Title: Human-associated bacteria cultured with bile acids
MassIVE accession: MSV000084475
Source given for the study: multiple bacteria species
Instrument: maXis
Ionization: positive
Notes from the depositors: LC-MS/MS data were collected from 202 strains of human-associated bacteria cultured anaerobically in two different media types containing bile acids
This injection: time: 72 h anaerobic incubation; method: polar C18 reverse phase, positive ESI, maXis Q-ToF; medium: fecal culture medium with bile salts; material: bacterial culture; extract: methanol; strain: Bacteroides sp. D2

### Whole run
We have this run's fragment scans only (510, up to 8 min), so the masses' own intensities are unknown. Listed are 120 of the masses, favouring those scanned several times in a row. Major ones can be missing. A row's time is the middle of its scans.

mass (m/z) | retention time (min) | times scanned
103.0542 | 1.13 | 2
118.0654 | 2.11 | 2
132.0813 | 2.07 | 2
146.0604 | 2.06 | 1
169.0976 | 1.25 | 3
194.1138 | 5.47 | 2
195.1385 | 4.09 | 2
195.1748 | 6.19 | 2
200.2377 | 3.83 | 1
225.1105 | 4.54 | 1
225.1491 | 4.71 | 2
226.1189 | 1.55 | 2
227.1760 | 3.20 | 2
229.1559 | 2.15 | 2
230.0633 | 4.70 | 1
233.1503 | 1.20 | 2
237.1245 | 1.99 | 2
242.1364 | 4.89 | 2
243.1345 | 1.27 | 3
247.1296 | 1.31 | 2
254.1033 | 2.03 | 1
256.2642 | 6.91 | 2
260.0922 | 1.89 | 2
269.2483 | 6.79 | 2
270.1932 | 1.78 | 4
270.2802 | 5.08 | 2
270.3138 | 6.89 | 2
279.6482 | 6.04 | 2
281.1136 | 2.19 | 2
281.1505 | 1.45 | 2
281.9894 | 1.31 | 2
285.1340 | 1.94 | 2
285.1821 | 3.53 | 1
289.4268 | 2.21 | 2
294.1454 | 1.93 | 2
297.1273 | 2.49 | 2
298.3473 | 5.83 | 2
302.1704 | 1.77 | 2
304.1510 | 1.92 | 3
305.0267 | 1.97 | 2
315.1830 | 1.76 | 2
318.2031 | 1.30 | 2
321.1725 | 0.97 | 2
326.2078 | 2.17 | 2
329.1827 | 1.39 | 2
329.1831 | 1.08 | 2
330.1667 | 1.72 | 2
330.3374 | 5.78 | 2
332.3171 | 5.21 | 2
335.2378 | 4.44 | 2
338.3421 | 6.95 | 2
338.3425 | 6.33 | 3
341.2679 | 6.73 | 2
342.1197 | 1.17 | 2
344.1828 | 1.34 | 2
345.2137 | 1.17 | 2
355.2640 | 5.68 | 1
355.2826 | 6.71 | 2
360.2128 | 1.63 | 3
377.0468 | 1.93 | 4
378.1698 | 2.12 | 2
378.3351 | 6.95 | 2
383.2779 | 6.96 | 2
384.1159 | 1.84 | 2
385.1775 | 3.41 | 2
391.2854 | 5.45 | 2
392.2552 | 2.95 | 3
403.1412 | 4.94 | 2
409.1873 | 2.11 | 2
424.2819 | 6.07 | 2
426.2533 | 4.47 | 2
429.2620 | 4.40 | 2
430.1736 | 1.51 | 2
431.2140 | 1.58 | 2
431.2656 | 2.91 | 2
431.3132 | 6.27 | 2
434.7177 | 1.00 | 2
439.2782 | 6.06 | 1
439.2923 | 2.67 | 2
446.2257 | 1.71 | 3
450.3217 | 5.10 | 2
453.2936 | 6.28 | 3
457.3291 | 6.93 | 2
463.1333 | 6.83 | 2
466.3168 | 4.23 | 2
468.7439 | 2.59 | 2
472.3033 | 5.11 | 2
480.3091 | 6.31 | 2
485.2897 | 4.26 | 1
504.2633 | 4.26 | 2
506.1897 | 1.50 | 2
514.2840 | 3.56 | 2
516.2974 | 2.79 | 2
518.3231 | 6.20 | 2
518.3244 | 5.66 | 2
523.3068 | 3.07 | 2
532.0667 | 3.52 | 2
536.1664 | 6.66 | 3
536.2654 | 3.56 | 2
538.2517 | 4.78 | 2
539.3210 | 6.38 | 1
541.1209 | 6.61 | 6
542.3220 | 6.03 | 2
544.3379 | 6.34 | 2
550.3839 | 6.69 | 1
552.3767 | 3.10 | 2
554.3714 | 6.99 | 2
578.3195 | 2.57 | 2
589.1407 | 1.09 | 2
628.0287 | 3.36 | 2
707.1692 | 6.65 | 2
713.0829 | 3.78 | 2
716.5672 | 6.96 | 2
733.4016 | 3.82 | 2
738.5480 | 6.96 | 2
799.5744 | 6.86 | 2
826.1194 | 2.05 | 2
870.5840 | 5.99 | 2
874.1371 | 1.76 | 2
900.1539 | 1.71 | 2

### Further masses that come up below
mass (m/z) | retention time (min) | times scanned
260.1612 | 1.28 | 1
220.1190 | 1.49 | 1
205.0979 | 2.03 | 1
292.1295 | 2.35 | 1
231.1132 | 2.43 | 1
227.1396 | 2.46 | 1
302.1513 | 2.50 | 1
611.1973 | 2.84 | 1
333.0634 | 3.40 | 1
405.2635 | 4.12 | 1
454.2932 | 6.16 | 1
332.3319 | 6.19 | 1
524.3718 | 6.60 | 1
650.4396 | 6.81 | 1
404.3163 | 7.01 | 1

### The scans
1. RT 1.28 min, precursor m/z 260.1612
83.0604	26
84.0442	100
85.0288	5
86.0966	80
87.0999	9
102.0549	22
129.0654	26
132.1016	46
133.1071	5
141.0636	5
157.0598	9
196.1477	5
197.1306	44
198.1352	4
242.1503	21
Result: Assigned ions: 132.1016 C6H14NO2+, 86.0966 C5H12N+, 84.0442 C4H6NO+. Tentatively Gln-Leu, CC(C)CC(NC(=O)C(N)CCC(N)=O)C(=O)O or a related isomer (C11H21N3O4, [M+H]+).

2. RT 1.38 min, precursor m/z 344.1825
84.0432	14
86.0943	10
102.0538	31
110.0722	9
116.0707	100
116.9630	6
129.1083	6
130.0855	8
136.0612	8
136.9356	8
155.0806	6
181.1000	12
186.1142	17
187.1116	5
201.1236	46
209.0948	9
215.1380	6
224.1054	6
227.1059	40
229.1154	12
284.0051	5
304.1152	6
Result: Tentatively Glu-Val-Pro, CC(C)C(NC(=O)C(N)CCC(=O)O)C(=O)N1CCCC1C(=O)O or a related isomer (C15H25N3O6, [M+H]+). Class: Carboxylic acids and derivatives.

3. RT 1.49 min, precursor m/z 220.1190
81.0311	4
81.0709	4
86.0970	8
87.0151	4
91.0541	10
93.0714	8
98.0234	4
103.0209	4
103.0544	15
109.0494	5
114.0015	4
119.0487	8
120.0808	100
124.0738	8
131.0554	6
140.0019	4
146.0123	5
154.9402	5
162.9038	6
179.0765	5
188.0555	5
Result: Tentatively pantothenic acid, CC(C)(CO)C(O)C(=O)NCCC(=O)O or a related isomer (C9H17NO5, [M+H]+). A better scan would help confirm this.
Structure candidates for C9H17NO5 [M+H]+, most likely first: pantothenic acid, CC(C)(CO)C(O)C(=O)NCCC(=O)O 0.35; something else 0.65

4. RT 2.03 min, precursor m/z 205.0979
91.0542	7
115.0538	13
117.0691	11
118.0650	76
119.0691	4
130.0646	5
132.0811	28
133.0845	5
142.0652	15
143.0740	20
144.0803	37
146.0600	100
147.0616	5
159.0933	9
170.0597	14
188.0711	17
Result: Assigned ions: 146.0600 C9H8NO+, 144.0803 C10H10N+, 132.0811 C9H10N+, 118.0650 C8H8N+. C11H12N2O2, seen as [M+H]+. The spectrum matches Tryptophan, NC(Cc1c[nH]c2ccccc12)C(=O)O (MSI level 2). Compound class: Indoles and derivatives.

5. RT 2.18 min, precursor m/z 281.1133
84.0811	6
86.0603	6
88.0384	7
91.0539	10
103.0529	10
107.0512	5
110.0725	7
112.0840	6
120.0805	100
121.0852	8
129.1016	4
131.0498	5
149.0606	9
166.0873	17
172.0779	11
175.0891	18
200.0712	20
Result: Fragments: 200.0712 C12H10NO2+, 166.0873 C9H12NO2+, 120.0805 C8H10N+. Formula C13H16N2O5, ion [M+H]+. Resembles Asp-Phe (NC(CC(=O)O)C(O)=NC(Cc1ccccc1)C(=O)O) but not peak for peak; possibly an isomer.

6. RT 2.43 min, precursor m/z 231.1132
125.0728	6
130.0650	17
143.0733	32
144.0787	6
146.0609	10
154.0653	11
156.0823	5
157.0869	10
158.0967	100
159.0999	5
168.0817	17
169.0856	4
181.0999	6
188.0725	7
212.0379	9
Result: Assigned ions: 168.0817 C12H10N+, 158.0967 C11H12N+, 154.0653 C11H8N+, 146.0609 C9H8NO+, 130.0650 C9H8N+. Likely Tetrahydroharman-3-carboxylic acid, CC1NC(C(=O)O)Cc2c1[nH]c1ccccc21 (C13H14N2O2, [M+H]+). Class: Harmala alkaloids.
Structure candidates for C13H14N2O2 [M+H]+, most likely first: Tetrahydroharman-3-carboxylic acid, CC1NC(C(=O)O)Cc2c1[nH]c1ccccc21 0.71; CC1c2c([nH]c3ccccc23)CNC1C(=O)O 0.04; something else 0.25

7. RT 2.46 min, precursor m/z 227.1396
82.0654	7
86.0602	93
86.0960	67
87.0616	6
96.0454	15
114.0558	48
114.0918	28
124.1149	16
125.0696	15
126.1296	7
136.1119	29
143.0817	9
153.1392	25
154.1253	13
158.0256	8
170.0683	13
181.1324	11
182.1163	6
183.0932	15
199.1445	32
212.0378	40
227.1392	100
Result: Tentative: cyclo(L-Leu-L-4-Hyp) (C11H18N2O3, [M+H]+), CC(C)CC1NC(=O)C2CC(O)CN2C1=O, or a close isomer.

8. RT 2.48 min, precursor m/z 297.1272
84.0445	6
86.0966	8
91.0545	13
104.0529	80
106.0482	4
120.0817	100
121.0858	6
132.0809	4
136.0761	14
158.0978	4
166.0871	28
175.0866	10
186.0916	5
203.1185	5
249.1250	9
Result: [M+H]+ of C14H20N2O3S; probably H-Met-Phe-OH, CSCCC(N)C(=O)NC(Cc1ccccc1)C(=O)O or a near isomer.
Structure candidates for C14H20N2O3S [M+H]+, most likely first: H-Met-Phe-OH, CSCCC(N)C(=O)NC(Cc1ccccc1)C(=O)O 0.47; something else 0.53

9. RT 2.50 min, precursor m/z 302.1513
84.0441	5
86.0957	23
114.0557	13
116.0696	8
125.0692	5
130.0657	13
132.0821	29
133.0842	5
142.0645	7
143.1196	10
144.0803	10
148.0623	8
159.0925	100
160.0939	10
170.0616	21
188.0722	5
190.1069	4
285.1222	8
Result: Fragments: 285.1222 C16H17N2O3+, 159.0925 C10H11N2+, 144.0803 C10H10N+, 130.0657 C9H8N+, 114.0557 C5H8NO2+, 86.0957 C5H12N+. [M+H]+ of C16H19N3O3; probably trp-pro, NC(Cc1c[nH]c2ccccc12)C(=O)N1CCCC1C(=O)O or a near isomer. Class: Carboxylic acids and derivatives.

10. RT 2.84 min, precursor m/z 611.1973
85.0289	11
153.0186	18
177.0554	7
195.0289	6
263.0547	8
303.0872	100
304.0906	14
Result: Peaks explained: 303.0872 C16H15O6+, 263.0547 C13H11O6+, 195.0289 C9H7O5+, 177.0554 C10H9O3+, 153.0186 C7H5O4+, 85.0289 C4H5O2+. Tentatively Hesperidin, COc1ccc(C2CC(=O)c3c(O)cc(OC4OC(COC5OC(C)C(O)C(O)C5O)C(O)C(O)C4O)cc3O2)cc1O or a related isomer (C28H34O15, [M+H]+). Class: Flavonoids.

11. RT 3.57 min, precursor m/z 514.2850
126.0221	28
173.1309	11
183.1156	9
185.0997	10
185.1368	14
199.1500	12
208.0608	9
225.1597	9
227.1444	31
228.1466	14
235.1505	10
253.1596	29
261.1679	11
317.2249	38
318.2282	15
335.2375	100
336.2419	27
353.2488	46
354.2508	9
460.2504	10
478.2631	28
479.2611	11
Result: Assigned product ions: 478.2631 C26H40NO5S+, 335.2375 C24H31O+, 317.2249 C24H29+, 253.1596 C18H21O+, 227.1444 C16H19O+, 126.0221 C2H8NO3S+. [M+H]+ of C26H43NO7S; best candidate, uncertain: 7-oxo-taurodeoxycholate, CC(CCC(=O)NCCS(=O)(=O)O)C1CCC2C3C(=O)CC4CC(O)CCC4(C)C3CC(O)C12C. Class: Steroids and steroid derivatives.
Structure candidates for C26H43NO7S [M+H]+, most likely first: 7-oxo-taurodeoxycholate, CC(CCC(=O)NCCS(=O)(=O)O)C1CCC2C3C(=O)CC4CC(O)CCC4(C)C3CC(O)C12C 0.68; something else 0.32

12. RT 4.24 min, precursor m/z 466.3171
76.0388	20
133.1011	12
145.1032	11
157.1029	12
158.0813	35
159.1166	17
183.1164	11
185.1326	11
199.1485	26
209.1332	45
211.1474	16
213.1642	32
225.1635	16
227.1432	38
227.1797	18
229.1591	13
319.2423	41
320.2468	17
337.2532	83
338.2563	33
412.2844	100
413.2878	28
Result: Fragments: 412.2844 C26H38NO3+, 337.2532 C24H33O+, 209.1332 C16H17+. Level 2: glycocholic acid | C26H43NO6 | [M+H]+ | CC(CCC(=O)NCC(=O)O)C1CCC2C3C(O)CC4CC(O)CCC4(C)C3CC(O)C12C

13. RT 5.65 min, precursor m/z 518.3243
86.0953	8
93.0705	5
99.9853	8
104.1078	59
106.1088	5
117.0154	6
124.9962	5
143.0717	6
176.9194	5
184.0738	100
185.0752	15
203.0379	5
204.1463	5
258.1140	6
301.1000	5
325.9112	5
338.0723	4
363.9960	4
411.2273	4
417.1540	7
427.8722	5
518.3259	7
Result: lysophosphatidylcholine; LPC 18:3; C26H48NO7P; [M+H]+. Double-bond position and branching are not determined.

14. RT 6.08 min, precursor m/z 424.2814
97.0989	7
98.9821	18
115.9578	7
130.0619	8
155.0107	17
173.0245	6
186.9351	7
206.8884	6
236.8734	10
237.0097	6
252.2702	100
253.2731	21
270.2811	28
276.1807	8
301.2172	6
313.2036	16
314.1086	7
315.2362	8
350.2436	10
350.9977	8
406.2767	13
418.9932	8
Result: Fragment formulas: 350.2436 C17H37NO4P+, 270.2811 C17H36NO+, 252.2702 C17H34N+, 155.0107 C3H8O5P+. Probably LPE O-15:1, C20H42NO6P, as [M+H]+.

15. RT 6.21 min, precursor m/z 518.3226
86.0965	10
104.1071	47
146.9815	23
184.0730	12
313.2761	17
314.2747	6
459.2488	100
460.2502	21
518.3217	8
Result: C24H50NO7P, [M+Na]+: LPC 16:0 or an isomer (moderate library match). The spectrum gives chain length, not branching or attachment site. Compound class: lysophosphatidylcholine.

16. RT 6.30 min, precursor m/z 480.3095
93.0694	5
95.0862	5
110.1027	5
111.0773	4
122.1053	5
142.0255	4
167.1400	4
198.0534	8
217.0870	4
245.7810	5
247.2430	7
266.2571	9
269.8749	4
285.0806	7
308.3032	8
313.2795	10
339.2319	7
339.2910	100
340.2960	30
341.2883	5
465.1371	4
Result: LPE 18:1, C23H46NO7P, [M+H]+; lysophosphatidylethanolamine by its class-specific fragments.

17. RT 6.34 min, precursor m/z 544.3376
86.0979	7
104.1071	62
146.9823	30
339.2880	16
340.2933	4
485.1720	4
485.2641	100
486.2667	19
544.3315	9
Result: Assigned product ions: 485.2641 C23H43NaO7P+, 146.9823 C2H5NaO4P+, 104.1071 C5H14NO+. [M+Na]+ of C26H52NO7P. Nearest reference: LPC 18:1; the fit is partial.

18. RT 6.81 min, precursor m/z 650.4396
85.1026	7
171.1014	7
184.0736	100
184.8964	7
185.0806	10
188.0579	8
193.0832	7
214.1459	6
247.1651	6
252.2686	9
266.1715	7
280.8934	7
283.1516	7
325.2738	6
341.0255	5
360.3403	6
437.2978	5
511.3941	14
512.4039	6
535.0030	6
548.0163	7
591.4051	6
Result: Assigned product ions: 591.4051 C31H60O8P+, 511.3941 C30H56O4P+, 252.2686 C17H34N+, 185.0806 C9H13O4+, 184.0736 C5H15NO4P+, 171.1014 C9H15O3+. Probably PC 25:1;O, C33H64NO9P, as [M+H]+.

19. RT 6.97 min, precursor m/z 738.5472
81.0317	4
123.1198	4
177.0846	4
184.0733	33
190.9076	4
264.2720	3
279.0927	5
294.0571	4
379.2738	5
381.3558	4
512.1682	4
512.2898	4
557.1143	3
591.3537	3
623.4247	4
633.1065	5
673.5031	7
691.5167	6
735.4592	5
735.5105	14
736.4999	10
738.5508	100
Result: [M+H]+ of PC O-34:5, C42H76NO7P (rule-based lipid annotation).

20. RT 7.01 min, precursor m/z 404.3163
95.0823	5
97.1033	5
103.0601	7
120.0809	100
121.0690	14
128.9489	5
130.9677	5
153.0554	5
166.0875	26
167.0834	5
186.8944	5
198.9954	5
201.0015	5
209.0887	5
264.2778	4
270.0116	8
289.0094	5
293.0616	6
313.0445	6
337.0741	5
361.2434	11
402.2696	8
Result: Assigned product ions: 166.0875 C9H12NO2+, 120.0809 C8H10N+. Tentatively Phe-C16:0, CCCCCCCCCCCCCCCC(=O)NC(Cc1ccccc1)C(=O)O or a related isomer (C25H41NO3, [M+H]+). Class: Carboxylic acids and derivatives.

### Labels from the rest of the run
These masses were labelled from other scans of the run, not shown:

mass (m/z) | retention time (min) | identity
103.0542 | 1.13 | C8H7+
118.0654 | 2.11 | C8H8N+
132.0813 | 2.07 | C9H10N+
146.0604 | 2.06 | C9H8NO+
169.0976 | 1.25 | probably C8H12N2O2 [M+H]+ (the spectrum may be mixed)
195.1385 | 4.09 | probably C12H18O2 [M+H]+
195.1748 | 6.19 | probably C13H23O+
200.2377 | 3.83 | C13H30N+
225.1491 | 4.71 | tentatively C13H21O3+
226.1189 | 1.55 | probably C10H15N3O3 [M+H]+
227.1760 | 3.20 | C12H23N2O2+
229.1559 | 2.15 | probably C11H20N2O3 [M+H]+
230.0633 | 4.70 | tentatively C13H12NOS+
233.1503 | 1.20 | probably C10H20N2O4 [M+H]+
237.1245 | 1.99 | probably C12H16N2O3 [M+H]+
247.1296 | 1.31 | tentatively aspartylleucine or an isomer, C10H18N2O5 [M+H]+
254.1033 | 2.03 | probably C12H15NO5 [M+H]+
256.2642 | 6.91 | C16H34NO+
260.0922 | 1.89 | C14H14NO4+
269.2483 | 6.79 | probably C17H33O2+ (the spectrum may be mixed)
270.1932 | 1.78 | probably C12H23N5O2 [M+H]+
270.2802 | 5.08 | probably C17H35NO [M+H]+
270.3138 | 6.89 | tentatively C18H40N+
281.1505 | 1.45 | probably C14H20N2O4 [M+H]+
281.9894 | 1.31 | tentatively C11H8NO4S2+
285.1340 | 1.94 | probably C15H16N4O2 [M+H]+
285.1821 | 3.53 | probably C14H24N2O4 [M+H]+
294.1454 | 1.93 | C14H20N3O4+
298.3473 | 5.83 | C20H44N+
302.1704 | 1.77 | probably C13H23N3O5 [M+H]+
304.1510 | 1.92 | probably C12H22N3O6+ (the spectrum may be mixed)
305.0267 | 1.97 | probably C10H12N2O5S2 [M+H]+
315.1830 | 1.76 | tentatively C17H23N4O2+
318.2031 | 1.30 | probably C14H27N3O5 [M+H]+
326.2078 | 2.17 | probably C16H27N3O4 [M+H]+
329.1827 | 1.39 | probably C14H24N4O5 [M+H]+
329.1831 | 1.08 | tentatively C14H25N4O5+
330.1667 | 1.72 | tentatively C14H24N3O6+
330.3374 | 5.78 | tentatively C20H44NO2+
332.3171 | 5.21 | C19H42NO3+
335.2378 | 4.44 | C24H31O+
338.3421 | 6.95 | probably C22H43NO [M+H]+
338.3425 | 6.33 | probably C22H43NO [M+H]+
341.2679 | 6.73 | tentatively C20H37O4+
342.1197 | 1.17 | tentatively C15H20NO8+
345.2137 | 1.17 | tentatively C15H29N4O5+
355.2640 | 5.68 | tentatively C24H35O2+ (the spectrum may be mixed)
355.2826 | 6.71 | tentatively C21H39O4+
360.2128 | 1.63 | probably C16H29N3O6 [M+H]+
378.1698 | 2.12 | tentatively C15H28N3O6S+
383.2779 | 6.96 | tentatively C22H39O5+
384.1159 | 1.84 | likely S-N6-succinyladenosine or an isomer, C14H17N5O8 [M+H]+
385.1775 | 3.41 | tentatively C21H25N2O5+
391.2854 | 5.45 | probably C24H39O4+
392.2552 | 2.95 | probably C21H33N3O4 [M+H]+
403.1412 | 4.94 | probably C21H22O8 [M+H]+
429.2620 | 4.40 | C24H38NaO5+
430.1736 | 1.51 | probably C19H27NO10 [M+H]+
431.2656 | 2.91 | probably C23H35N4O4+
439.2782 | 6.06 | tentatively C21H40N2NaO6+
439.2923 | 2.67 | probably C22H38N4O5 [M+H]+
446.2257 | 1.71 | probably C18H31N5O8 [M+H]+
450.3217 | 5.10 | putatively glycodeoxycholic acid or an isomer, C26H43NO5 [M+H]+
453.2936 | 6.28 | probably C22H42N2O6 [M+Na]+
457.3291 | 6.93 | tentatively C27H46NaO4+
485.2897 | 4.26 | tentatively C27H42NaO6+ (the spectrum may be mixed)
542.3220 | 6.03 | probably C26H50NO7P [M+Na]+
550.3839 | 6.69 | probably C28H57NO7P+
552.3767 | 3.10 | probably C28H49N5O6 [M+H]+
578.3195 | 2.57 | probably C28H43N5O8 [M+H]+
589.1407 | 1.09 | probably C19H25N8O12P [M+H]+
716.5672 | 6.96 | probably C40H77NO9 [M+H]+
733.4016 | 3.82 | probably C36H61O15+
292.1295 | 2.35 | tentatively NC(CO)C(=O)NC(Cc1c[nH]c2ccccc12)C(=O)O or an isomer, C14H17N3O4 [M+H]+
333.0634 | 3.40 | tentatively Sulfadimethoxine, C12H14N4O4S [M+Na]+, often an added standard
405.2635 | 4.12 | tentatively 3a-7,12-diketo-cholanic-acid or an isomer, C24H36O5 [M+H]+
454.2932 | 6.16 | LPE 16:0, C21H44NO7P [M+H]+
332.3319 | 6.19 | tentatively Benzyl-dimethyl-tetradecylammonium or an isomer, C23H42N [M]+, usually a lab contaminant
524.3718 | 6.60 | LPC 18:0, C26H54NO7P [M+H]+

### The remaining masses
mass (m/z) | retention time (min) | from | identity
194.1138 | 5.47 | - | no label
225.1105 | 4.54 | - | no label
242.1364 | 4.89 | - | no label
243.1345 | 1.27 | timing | probably [M+H-NH3]+ of the molecule that gives 260.1612 (tentatively Gln-Leu or an isomer)
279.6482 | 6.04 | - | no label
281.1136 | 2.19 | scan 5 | tentatively Asp-Phe or an isomer, C13H16N2O5 [M+H]+
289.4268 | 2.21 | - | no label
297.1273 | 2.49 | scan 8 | likely H-Met-Phe-OH or an isomer, C14H20N2O3S [M+H]+
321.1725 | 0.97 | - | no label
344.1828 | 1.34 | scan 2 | tentatively Glu-Val-Pro or an isomer, C15H25N3O6 [M+H]+
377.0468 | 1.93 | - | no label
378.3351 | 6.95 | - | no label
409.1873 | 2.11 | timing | probably [2M+H]+ of the molecule that gives 205.0979 (putatively Tryptophan)
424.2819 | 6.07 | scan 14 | likely LPE O-15:1, C20H42NO6P [M+H]+
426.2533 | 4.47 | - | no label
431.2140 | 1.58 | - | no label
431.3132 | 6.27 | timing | probably [M+H]+ of the molecule that gives 453.2936 (C22H42N2O6)
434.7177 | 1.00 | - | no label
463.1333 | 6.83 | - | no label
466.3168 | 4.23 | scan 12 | putatively glycocholic acid, C26H43NO6 [M+H]+
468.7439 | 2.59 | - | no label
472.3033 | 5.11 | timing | probably [M+Na]+ of the molecule that gives 450.3217 (putatively glycodeoxycholic acid or an isomer)
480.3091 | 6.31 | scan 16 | LPE 18:1, C23H46NO7P [M+H]+
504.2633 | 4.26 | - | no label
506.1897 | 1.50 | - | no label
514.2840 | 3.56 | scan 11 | tentatively 7-oxo-taurodeoxycholate, C26H43NO7S [M+H]+
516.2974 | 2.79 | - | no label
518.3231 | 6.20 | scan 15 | tentatively LPC 16:0 or an isomer, C24H50NO7P [M+Na]+
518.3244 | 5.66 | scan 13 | LPC 18:3, C26H48NO7P [M+H]+
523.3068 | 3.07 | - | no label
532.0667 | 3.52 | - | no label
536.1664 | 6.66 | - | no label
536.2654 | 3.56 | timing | probably [M+Na]+ of the molecule that gives 514.2840 (tentatively 7-oxo-taurodeoxycholate)
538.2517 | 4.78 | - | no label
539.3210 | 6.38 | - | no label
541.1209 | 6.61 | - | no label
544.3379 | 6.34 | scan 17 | tentatively LPC 18:1 or an isomer, C26H52NO7P [M+Na]+
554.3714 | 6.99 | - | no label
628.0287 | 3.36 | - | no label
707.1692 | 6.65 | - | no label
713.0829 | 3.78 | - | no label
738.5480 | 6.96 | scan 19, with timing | PC O-34:5, C42H76NO7P [M+H]+, though it may just be [M+Na]+ of the molecule that gives 716.5672 (C40H77NO9)
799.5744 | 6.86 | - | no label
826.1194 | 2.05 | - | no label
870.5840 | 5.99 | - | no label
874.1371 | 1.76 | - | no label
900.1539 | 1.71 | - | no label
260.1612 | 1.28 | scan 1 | tentatively Gln-Leu or an isomer, C11H21N3O4 [M+H]+
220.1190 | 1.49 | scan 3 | tentatively pantothenic acid or an isomer, C9H17NO5 [M+H]+
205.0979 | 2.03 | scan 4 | putatively Tryptophan, C11H12N2O2 [M+H]+
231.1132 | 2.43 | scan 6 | likely Tetrahydroharman-3-carboxylic acid, C13H14N2O2 [M+H]+
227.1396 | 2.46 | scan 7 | tentatively cyclo(L-Leu-L-4-Hyp) or an isomer, C11H18N2O3 [M+H]+
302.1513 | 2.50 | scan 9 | likely trp-pro or an isomer, C16H19N3O3 [M+H]+
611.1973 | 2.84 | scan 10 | tentatively Hesperidin or an isomer, C28H34O15 [M+H]+
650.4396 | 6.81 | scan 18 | likely PC 25:1;O, C33H64NO9P [M+H]+
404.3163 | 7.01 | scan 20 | tentatively Phe-C16:0 or an isomer, C25H41NO3 [M+H]+

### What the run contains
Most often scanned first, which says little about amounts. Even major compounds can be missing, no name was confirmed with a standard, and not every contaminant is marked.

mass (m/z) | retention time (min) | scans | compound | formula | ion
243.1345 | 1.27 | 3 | tentatively Gln-Leu or an isomer | C11H21N3O4 | probably [M+H-NH3]+
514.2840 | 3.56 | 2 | tentatively 7-oxo-taurodeoxycholate | C26H43NO7S | [M+H]+
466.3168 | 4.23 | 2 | putatively glycocholic acid | C26H43NO6 | [M+H]+
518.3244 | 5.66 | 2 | LPC 18:3 | C26H48NO7P | [M+H]+
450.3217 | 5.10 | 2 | putatively glycodeoxycholic acid or an isomer | C26H43NO5 | [M+H]+
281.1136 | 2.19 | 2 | tentatively Asp-Phe or an isomer | C13H16N2O5 | [M+H]+
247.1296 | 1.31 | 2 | tentatively aspartylleucine or an isomer | C10H18N2O5 | [M+H]+
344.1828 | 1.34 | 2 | tentatively Glu-Val-Pro or an isomer | C15H25N3O6 | [M+H]+
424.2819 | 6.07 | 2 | likely LPE O-15:1 | C20H42NO6P | [M+H]+
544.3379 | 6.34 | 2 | tentatively LPC 18:1 or an isomer | C26H52NO7P | [M+Na]+
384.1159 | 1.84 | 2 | likely S-N6-succinyladenosine or an isomer | C14H17N5O8 | [M+H]+
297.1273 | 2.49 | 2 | likely H-Met-Phe-OH or an isomer | C14H20N2O3S | [M+H]+
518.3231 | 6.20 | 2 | tentatively LPC 16:0 or an isomer | C24H50NO7P | [M+Na]+
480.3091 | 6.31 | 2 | LPE 18:1 | C23H46NO7P | [M+H]+
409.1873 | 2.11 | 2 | putatively Tryptophan | C11H12N2O2 | probably [2M+H]+
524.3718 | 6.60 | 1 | LPC 18:0 | C26H54NO7P | [M+H]+
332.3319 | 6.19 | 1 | tentatively Benzyl-dimethyl-tetradecylammonium or an isomer, usually a lab contaminant | C23H42N | [M]+
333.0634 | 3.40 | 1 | tentatively Sulfadimethoxine, often an added standard | C12H14N4O4S | [M+Na]+
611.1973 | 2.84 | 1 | tentatively Hesperidin or an isomer | C28H34O15 | [M+H]+
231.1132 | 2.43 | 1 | likely Tetrahydroharman-3-carboxylic acid | C13H14N2O2 | [M+H]+
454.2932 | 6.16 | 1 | LPE 16:0 | C21H44NO7P | [M+H]+
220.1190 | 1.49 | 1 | tentatively pantothenic acid or an isomer | C9H17NO5 | [M+H]+
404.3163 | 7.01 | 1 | tentatively Phe-C16:0 or an isomer | C25H41NO3 | [M+H]+
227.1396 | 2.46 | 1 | tentatively cyclo(L-Leu-L-4-Hyp) or an isomer | C11H18N2O3 | [M+H]+
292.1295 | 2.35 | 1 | tentatively NC(CO)C(=O)NC(Cc1c[nH]c2ccccc12)C(=O)O or an isomer | C14H17N3O4 | [M+H]+
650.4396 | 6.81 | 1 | likely PC 25:1;O | C33H64NO9P | [M+H]+
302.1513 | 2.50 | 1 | likely trp-pro or an isomer | C16H19N3O3 | [M+H]+
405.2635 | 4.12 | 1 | tentatively 3a-7,12-diketo-cholanic-acid or an isomer | C24H36O5 | [M+H]+